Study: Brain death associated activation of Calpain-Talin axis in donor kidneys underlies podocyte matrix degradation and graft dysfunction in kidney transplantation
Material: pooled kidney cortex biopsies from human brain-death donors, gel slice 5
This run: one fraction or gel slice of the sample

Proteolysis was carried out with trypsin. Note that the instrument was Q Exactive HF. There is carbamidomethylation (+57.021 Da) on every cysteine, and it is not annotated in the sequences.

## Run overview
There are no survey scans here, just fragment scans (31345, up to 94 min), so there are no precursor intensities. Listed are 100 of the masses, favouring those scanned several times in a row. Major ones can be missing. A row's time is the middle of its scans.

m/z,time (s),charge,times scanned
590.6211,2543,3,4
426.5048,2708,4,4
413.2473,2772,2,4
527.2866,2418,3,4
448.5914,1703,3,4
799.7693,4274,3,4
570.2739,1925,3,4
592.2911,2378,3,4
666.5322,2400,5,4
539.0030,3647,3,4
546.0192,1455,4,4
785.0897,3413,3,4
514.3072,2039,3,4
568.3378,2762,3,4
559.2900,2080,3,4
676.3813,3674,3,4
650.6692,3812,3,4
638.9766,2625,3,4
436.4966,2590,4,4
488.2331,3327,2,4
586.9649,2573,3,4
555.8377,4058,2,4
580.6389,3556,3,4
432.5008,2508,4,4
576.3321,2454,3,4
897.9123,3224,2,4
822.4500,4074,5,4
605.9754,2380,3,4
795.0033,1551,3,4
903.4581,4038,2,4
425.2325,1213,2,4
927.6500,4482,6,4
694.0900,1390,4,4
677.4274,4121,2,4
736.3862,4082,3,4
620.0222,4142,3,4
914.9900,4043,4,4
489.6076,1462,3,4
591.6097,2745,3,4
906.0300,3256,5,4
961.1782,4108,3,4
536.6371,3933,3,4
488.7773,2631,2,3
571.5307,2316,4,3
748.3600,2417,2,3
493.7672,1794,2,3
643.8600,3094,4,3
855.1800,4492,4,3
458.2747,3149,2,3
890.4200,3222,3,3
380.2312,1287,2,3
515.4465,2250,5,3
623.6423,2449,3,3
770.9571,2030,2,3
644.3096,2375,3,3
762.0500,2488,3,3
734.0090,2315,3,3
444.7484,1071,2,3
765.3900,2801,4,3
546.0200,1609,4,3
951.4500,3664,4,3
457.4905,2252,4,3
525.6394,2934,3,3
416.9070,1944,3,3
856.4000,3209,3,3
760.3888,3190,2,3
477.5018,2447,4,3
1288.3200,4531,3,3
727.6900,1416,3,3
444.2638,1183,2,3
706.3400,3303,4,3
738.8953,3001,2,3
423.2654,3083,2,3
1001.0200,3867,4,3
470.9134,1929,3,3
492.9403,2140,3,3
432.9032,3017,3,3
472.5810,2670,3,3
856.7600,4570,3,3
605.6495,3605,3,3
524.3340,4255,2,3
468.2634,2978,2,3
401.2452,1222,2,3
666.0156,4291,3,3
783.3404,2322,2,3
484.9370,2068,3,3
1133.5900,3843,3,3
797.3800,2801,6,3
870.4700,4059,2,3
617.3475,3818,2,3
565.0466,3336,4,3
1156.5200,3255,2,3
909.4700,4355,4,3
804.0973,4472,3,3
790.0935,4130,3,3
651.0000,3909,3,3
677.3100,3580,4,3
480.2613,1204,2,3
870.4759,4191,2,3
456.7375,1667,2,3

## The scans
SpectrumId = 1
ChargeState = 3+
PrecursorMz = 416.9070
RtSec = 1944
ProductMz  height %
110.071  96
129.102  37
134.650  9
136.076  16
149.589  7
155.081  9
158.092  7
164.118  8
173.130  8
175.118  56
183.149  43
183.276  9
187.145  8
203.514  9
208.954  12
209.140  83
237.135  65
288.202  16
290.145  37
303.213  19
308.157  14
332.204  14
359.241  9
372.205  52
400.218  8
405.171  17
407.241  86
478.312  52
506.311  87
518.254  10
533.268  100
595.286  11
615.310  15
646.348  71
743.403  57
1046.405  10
Best match: HVLGVPLDDRK
Posterior probability: 0.99
Peak annotations: 110.071 -> immonium H, 129.102 -> y1-H2O, 209.140 -> a2, 237.135 -> b2, 303.213 -> y2, 332.204 -> b3-H2O, 372.205 -> y6++, 407.241 -> b4, 478.312 -> a5, 506.311 -> b5, 533.268 -> y4, 646.348 -> y5, 743.403 -> y6

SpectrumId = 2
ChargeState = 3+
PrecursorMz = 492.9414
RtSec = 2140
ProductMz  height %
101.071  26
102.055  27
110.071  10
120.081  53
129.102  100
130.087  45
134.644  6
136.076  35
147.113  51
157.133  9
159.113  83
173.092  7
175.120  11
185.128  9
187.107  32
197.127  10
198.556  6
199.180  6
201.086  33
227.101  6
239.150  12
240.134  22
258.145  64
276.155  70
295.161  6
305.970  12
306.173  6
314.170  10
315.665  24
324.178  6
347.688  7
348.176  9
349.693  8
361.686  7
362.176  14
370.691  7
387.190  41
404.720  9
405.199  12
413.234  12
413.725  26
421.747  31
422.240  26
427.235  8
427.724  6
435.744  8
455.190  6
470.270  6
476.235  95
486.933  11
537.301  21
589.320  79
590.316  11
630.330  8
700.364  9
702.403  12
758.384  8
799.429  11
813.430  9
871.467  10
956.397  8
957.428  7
Best match: QKKFDQLLAEEK
Posterior probability: 0.99
Peak annotations: 101.071 -> a1, 102.055 -> immonium E, 120.081 -> b2-H2O++, 129.102 -> y1-H2O, 130.087 -> y1-NH3, 147.113 -> y1, 157.133 -> int LA-CO, 173.092 -> int AE-CO, 185.128 -> int LA, 201.086 -> int AE, 239.150 -> b2-H2O, 240.134 -> b2-NH3, 258.145 -> y2-H2O, 276.155 -> y2, 295.161 -> y5++, 314.170 -> int LAE, 315.665 -> b5-NH3++, 324.178 -> b5++, 387.190 -> y3-H2O, 405.199 -> y3, 435.744 -> b7-H2O++, 476.235 -> y4, 486.933 -> precursor-H2O+++, 589.320 -> y5, 630.330 -> b5-NH3, 702.403 -> y6, 758.384 -> b6-NH3, 813.430 -> y7-NH3, 871.467 -> b7-NH3

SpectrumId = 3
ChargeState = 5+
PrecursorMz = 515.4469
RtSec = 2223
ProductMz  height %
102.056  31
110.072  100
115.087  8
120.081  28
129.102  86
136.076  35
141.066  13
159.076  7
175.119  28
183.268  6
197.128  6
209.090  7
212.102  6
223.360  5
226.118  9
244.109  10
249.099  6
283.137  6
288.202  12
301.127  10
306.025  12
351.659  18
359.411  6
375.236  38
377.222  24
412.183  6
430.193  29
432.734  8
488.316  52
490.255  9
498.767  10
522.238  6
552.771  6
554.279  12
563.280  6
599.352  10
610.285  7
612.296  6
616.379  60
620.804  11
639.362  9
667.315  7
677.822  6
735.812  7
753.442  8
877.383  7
Best match: ADKDYHFKVDNDENEHQLSLR
Posterior probability: 0.99
Peak annotations: 102.056 -> immonium E, 110.072 -> immonium H, 120.081 -> immonium F, 136.076 -> immonium Y, 159.076 -> a2, 175.119 -> y1, 244.109 -> b6+++, 288.202 -> y2, 375.236 -> y3, 377.222 -> y6++, 412.183 -> b4-H2O, 430.193 -> b4, 432.734 -> y7-H2O++, 488.316 -> y4, 490.255 -> y8-NH3++, 498.767 -> y8++, 552.771 -> b9++, 554.279 -> y9-H2O++, 563.280 -> y9++, 599.352 -> y5-NH3, 610.285 -> b10++, 612.296 -> y10-NH3++, 616.379 -> y5, 620.804 -> y10++, 667.315 -> b11++, 677.822 -> y11++, 753.442 -> y6, 877.383 -> b7

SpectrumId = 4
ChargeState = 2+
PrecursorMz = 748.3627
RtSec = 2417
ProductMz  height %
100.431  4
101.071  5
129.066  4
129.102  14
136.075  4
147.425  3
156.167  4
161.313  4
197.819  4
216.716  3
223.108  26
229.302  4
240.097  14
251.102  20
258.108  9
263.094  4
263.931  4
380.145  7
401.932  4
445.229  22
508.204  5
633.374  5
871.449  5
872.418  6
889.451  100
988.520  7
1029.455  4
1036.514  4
Best match: SYEQVPPQGFTSR
Posterior probability: 0.90
Peak annotations: 101.071 -> immonium Q, 136.075 -> immonium Y, 223.108 -> a2, 240.097 -> int EQ-H2O, 251.102 -> b2, 258.108 -> int EQ, 380.145 -> b3, 445.229 -> y8++, 508.204 -> b4, 871.449 -> y8-H2O, 872.418 -> y8-NH3, 889.451 -> y8, 988.520 -> y9

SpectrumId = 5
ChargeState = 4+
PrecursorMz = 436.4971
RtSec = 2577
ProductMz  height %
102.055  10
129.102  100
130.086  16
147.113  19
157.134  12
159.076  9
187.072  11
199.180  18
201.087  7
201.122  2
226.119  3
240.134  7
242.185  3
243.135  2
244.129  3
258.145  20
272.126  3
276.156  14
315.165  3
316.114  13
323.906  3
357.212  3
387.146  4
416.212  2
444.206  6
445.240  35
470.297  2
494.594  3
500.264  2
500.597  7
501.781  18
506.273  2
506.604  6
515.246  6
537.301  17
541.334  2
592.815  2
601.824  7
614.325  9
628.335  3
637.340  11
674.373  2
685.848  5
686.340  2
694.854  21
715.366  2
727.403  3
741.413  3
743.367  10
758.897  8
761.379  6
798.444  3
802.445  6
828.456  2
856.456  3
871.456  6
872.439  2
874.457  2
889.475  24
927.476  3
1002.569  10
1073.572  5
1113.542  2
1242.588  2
Best match: LLKDAEALSQRLEEK
Posterior probability: 0.99
Peak annotations: 102.055 -> immonium E, 129.102 -> y1-H2O, 130.086 -> y1-NH3, 147.113 -> y1, 159.076 -> int DA-CO, 187.072 -> int DA, 199.180 -> a2, 201.087 -> int AE, 201.122 -> int LS, 242.185 -> int LK, 243.135 -> int LE, 244.129 -> int KD, 258.145 -> y2-H2O, 272.126 -> int AEA, 276.156 -> y2, 315.165 -> int KDA, 316.114 -> int DAE, 357.212 -> int LKD, 444.206 -> int KDAE, 445.240 -> y7++, 470.297 -> b4, 501.781 -> y8++, 506.273 -> y13+++, 537.301 -> y9++, 541.334 -> b5, 592.815 -> y10-H2O++, 601.824 -> y10++, 628.335 -> y11-H2O++, 637.340 -> y11++, 685.848 -> y12-H2O++, 686.340 -> y12-NH3++, 694.854 -> y12++, 741.413 -> b7, 758.897 -> y13++, 802.445 -> y6, 871.456 -> y7-H2O, 872.439 -> y7-NH3, 889.475 -> y7, 1002.569 -> y8

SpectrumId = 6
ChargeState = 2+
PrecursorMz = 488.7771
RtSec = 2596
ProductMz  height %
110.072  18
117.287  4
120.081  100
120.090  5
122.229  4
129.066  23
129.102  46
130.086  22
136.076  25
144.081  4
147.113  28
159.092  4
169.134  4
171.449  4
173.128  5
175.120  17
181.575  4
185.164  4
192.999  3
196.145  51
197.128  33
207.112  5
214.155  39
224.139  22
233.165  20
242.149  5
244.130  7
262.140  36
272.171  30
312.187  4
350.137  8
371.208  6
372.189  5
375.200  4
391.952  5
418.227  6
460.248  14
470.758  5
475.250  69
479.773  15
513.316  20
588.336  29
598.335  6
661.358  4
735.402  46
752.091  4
Best match: QIFLGGVDK
Posterior probability: 0.99
Peak annotations: 120.081 -> immonium F, 129.102 -> y1-H2O, 130.086 -> y1-NH3, 147.113 -> y1, 214.155 -> a2, 224.139 -> b2-H2O, 242.149 -> b2, 244.130 -> y2-H2O, 262.140 -> y2, 371.208 -> b3-H2O, 372.189 -> b3-NH3, 375.200 -> int FLGG, 418.227 -> y4, 475.250 -> y5, 479.773 -> precursor-H2O++, 588.336 -> y6, 598.335 -> b6-H2O, 735.402 -> y7

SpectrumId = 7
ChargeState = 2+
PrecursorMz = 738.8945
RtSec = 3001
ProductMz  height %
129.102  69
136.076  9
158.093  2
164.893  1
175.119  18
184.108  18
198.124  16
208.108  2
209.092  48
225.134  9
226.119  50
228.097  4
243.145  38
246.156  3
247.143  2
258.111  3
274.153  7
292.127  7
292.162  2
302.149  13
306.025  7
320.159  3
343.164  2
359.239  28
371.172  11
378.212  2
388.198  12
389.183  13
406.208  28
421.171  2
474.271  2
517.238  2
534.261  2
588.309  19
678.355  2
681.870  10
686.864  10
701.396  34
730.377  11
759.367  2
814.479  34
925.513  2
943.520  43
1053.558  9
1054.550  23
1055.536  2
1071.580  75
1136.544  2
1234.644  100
Best match: NKYQELINDIAR
Posterior probability: 0.99
Peak annotations: 136.076 -> immonium Y, 158.093 -> y1-NH3, 175.119 -> y1, 225.134 -> b2-H2O, 226.119 -> b2-NH3, 243.145 -> b2, 246.156 -> y2, 258.111 -> int QE, 292.127 -> int YQ, 343.164 -> int IND, 359.239 -> y3, 378.212 -> a3, 388.198 -> b3-H2O, 389.183 -> b3-NH3, 406.208 -> b3, 421.171 -> int YQE, 474.271 -> y4, 517.238 -> b4-NH3, 534.261 -> b4, 588.309 -> y5, 681.870 -> y11++, 701.396 -> y6, 730.377 -> precursor-NH3++, 759.367 -> b6-NH3, 814.479 -> y7, 925.513 -> y8-H2O, 943.520 -> y8, 1053.558 -> y9-H2O, 1054.550 -> y9-NH3, 1071.580 -> y9, 1234.644 -> y10

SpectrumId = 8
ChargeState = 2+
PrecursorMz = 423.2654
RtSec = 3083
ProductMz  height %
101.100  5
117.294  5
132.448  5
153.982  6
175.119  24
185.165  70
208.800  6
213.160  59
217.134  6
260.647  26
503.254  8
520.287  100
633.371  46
Best match: VLLPFTR
Posterior probability: 0.95
Peak annotations: 175.119 -> y1, 185.165 -> a2, 213.160 -> b2, 260.647 -> y4++, 520.287 -> y4, 633.371 -> y5

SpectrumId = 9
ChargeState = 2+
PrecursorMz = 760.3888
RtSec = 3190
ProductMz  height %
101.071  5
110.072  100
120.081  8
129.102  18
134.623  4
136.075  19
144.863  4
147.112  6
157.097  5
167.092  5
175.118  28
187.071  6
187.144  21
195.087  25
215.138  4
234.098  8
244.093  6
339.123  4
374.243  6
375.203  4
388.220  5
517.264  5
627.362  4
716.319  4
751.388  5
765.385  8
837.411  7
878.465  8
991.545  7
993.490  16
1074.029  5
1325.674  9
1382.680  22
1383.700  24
Best match: HGGNYLLFNLSER
Posterior probability: 0.99
Peak annotations: 110.072 -> immonium H, 120.081 -> immonium F, 136.075 -> immonium Y, 167.092 -> a2, 175.118 -> y1, 195.087 -> b2, 234.098 -> b3-H2O, 374.243 -> int LLF, 751.388 -> precursor-H2O++, 765.385 -> y6, 878.465 -> y7, 991.545 -> y8, 1325.674 -> y11, 1382.680 -> y12

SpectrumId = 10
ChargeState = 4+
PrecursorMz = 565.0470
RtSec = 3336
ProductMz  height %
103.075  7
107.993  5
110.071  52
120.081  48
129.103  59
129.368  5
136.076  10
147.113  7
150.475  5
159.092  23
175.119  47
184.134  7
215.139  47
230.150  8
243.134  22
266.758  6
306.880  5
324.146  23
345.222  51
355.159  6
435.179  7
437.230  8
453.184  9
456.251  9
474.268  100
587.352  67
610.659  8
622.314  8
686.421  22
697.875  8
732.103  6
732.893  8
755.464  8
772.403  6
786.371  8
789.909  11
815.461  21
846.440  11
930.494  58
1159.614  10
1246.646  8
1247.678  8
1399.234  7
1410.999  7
Best match: IEWHLNAFSTKDEVIEAVR
Posterior probability: 0.99
Peak annotations: 110.071 -> immonium H, 120.081 -> immonium F, 159.092 -> immonium W, 175.119 -> y1, 215.139 -> a2, 230.150 -> int TK, 243.134 -> b2, 324.146 -> int WH, 345.222 -> y3, 435.179 -> int EWH-H2O, 437.230 -> int WHL, 453.184 -> int EWH, 456.251 -> y4-H2O, 474.268 -> y4, 587.352 -> y5, 686.421 -> y6, 732.893 -> y13++, 786.371 -> b13++, 789.909 -> y14++, 815.461 -> y7, 846.440 -> y15++, 930.494 -> y8, 1159.614 -> y10, 1246.646 -> y11

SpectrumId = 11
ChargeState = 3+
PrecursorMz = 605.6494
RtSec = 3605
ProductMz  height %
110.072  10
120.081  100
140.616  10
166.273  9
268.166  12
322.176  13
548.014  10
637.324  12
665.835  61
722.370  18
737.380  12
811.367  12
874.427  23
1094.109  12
Best match: [Gln->pyro-Glu]-QIFLGGVDKHTQFWR
Posterior probability: 0.90
Peak annotations: 110.072 -> immonium H, 120.081 -> immonium F, 637.324 -> y10++, 665.835 -> y11++, 722.370 -> y12++, 737.380 -> y5, 874.427 -> y6

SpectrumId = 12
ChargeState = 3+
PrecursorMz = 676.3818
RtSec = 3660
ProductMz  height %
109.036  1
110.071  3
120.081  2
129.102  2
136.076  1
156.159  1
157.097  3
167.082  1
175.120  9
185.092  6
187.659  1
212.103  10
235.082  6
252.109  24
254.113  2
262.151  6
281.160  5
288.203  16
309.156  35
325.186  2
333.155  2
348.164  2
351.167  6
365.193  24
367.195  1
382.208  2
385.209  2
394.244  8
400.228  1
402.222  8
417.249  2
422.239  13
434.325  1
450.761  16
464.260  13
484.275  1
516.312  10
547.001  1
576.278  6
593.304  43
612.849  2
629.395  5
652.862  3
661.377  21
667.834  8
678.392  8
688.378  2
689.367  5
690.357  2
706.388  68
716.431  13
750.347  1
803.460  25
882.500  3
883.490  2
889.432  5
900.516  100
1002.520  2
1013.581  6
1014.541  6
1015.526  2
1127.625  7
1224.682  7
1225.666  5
Best match: NHLVEIPPNLPSSLVELR
Posterior probability: 0.99
Peak annotations: 110.071 -> immonium H, 157.097 -> int PS-CO, 167.082 -> int PS-H2O, 175.120 -> y1, 185.092 -> int PS, 212.103 -> int PN, 235.082 -> b2-NH3, 252.109 -> b2, 288.203 -> y2, 309.156 -> int PPN, 325.186 -> int PNL, 348.164 -> b3-NH3, 365.193 -> b3, 385.209 -> int LPSS, 402.222 -> b7++, 417.249 -> y3, 422.239 -> int IPPN, 450.761 -> y8++, 464.260 -> b4, 484.275 -> int PSSLV, 516.312 -> y4, 576.278 -> b5-NH3, 593.304 -> b5, 612.849 -> b11++, 629.395 -> y5, 652.862 -> y12-NH3++, 661.377 -> y12++, 678.392 -> a6, 688.378 -> b6-H2O, 689.367 -> b6-NH3, 706.388 -> b6, 716.431 -> y6, 803.460 -> y7, 882.500 -> b8-H2O, 883.490 -> y8-NH3, 900.516 -> y8, 1013.581 -> y9, 1014.541 -> b9, 1127.625 -> b10, 1224.682 -> b11

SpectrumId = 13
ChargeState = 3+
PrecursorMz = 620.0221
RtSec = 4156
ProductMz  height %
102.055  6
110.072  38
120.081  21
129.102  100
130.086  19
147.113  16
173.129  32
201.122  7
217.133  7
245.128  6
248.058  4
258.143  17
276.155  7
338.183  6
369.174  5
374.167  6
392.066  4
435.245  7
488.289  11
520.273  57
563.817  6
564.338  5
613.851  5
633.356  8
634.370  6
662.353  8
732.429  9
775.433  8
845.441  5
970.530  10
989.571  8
Best match: KFSLDALITHVLPFEK
Posterior probability: 0.99
Peak annotations: 102.055 -> immonium E, 110.072 -> immonium H, 120.081 -> immonium F, 129.102 -> y1-H2O, 130.086 -> y1-NH3, 147.113 -> y1, 173.129 -> int SL-CO, 201.122 -> int SL, 217.133 -> int PF-CO, 245.128 -> int PF, 258.143 -> y2-H2O, 276.155 -> y2, 338.183 -> int THV, 374.167 -> int PFE, 435.245 -> y7++, 520.273 -> y4, 563.817 -> b10++, 633.356 -> y5, 634.370 -> y11++, 662.353 -> b6, 732.429 -> y6, 775.433 -> b7, 970.530 -> y8, 989.571 -> b9

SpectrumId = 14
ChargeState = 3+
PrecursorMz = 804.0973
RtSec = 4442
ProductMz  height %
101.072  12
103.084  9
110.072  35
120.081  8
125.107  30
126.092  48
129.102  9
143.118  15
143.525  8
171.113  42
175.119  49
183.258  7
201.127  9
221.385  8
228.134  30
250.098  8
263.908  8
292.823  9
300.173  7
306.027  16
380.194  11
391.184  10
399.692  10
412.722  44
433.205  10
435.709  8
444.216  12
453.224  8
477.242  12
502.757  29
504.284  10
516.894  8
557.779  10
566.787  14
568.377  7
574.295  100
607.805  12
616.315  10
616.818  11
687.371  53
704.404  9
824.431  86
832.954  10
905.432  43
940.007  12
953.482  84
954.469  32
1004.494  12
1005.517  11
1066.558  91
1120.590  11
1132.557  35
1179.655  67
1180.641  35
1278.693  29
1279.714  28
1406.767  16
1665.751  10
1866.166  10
Best match: [Acetyl]-KFDVNTSAVQVLIEHIGNLDR
Posterior probability: 0.90
Peak annotations: 101.072 -> immonium Q, 110.072 -> immonium H, 120.081 -> immonium F, 143.118 -> a1, 171.113 -> b1, 175.119 -> y1, 228.134 -> int VQ, 300.173 -> b2-H2O, 380.194 -> int IEH, 412.722 -> y7++, 433.205 -> b3, 444.216 -> b8-H2O++, 453.224 -> b8++, 477.242 -> y8++, 502.757 -> b9++, 557.779 -> b10-H2O++, 566.787 -> b10++, 574.295 -> y5, 607.805 -> b11-NH3++, 616.315 -> b11++, 616.818 -> b11++ 13C, 687.371 -> y6, 824.431 -> y7, 905.432 -> b8, 940.007 -> y17++, 953.482 -> y8, 1004.494 -> b9, 1066.558 -> y9, 1120.590 -> y20++, 1132.557 -> b10, 1179.655 -> y10, 1278.693 -> y11, 1406.767 -> y12

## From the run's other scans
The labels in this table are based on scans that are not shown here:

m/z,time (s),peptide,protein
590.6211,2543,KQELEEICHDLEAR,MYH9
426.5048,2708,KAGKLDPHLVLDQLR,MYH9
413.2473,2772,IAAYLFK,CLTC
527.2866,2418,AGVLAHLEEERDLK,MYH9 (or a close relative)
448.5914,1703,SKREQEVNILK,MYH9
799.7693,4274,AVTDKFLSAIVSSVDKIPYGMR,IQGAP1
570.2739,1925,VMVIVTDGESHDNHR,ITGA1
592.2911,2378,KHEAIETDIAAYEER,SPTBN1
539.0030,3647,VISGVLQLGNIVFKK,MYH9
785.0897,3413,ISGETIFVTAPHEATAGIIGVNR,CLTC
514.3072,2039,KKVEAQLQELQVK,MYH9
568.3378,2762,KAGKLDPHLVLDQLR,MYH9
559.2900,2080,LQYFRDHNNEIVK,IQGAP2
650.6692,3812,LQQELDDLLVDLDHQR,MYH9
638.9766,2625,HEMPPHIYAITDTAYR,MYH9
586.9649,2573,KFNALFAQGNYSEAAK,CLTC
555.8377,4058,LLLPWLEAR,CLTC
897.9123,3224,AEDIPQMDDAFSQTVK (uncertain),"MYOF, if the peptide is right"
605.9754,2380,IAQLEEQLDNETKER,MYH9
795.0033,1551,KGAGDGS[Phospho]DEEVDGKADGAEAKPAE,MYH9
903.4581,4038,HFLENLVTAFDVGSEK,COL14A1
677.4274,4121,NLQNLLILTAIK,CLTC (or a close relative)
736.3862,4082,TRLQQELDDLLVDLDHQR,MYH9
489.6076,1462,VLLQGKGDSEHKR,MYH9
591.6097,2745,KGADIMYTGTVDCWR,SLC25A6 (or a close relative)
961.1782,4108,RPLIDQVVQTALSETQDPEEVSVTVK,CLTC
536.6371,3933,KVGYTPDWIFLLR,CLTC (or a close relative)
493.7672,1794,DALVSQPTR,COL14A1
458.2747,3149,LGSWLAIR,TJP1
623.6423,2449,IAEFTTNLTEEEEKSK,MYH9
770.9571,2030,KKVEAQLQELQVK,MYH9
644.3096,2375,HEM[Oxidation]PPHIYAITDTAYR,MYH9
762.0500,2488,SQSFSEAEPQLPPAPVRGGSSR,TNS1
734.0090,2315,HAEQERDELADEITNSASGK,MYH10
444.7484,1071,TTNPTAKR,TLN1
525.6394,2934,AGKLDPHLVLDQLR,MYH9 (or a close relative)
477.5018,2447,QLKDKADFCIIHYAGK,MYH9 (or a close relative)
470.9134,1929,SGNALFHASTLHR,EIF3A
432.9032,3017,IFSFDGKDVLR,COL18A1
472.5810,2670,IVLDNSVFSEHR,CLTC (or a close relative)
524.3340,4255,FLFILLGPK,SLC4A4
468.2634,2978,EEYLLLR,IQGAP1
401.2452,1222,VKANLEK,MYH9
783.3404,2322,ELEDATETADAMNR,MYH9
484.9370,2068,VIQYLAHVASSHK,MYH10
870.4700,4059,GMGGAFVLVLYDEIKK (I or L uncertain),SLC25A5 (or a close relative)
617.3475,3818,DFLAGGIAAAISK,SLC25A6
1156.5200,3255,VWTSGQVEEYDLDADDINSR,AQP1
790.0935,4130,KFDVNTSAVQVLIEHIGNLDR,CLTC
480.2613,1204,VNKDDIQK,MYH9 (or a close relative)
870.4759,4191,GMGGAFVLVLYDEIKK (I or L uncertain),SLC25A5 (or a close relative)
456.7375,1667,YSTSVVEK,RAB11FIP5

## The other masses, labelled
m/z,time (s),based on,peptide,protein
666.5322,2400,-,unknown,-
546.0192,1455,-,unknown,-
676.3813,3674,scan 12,NHLVEIPPNLPSSLVELR,BGN
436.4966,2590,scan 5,LLKDAEALSQRLEEK,MYH10
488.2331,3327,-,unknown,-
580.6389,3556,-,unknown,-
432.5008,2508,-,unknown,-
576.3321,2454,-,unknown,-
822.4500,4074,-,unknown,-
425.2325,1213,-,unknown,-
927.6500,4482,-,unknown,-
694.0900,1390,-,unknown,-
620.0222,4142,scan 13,KFSLDALITHVLPFEK,ADH1B (or a close relative)
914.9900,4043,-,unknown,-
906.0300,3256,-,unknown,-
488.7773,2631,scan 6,QIFLGGVDK,SLC25A5 (or a close relative)
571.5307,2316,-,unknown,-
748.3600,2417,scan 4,SYEQVPPQGFTSR,TJP1
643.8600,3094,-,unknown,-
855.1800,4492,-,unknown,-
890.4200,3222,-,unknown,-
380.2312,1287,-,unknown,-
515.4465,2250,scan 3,ADKDYHFKVDNDENEHQLSLR,NPM1
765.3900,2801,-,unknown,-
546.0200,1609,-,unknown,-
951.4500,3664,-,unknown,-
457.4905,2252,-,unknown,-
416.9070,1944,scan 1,HVLGVPLDDRK,SLC2A2
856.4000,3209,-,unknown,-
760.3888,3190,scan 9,HGGNYLLFNLSER,TNS1
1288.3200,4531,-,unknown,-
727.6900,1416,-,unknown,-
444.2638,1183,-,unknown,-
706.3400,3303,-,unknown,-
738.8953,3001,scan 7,NKYQELINDIAR,IQGAP1
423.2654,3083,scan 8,VLLPFTR,NUP210
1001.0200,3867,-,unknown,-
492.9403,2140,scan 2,QKKFDQLLAEEK,MYH9 (or a close relative)
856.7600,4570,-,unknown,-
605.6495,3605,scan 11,[Gln->pyro-Glu]-QIFLGGVDKHTQFWR,SLC25A6
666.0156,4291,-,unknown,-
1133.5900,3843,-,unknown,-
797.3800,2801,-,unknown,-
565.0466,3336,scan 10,IEWHLNAFSTKDEVIEAVR,COL14A1
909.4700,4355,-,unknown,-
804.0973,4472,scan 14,[Acetyl]-KFDVNTSAVQVLIEHIGNLDR,CLTC
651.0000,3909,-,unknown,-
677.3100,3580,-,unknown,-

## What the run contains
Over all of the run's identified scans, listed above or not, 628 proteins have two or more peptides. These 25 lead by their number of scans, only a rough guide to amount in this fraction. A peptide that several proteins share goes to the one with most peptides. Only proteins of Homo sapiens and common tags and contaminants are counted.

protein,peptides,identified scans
"Myosin-9 (MYH9, P35579)",235,566
"Clathrin heavy chain 1 (CLTC, Q00610)",112,286
"Ras GTPase-activating-like protein IQGAP1 (IQGAP1, P46940)",106,177
"Collagen alpha-3(VI) chain (COL6A3, P12111)",114,165
"Myosin-10 (MYH10, P35580)",106,161
"Talin-1 (TLN1, Q9Y490)",109,142
"Spectrin beta chain, non-erythrocytic 1 (SPTBN1, Q01082)",100,130
"Ras GTPase-activating-like protein IQGAP2 (IQGAP2, Q13576)",90,120
"Cytoplasmic dynein 1 heavy chain 1 (DYNC1H1, Q14204)",110,118
"Myosin-11 (MYH11, P35749)",84,114
"Filamin-A (FLNA, P21333)",85,104
"Plectin (PLEC, Q15149)",90,93
"Collagen alpha-1(XIV) chain (COL14A1, Q05707)",58,87
"Periplakin (PPL, O60437)",70,79
"Tensin-1 (TNS1, Q9HBL0)",57,79
"Spectrin alpha chain, non-erythrocytic 1 (SPTAN1, Q13813)",69,75
"Sodium/potassium-transporting ATPase subunit alpha-1 (ATP1A1, P05023)",49,75
"Bifunctional glutamate/proline--tRNA ligase (EPRS1, P07814)",63,74
"NAD(P) transhydrogenase, mitochondrial (NNT, Q13423)",51,72
"Basement membrane-specific heparan sulfate proteoglycan core protein (HSPG2, P98160)",64,70
"Alpha-2-macroglobulin (A2M, P01023)",49,70
"Angiotensin-converting enzyme (ACE, P12821)",43,68
"DNA-dependent protein kinase catalytic subunit (PRKDC, P78527)",62,64
"von Willebrand factor A domain-containing protein 8 (VWA8, A3KMH1)",53,60
"Ankyrin-3 (ANK3, Q12955)",47,60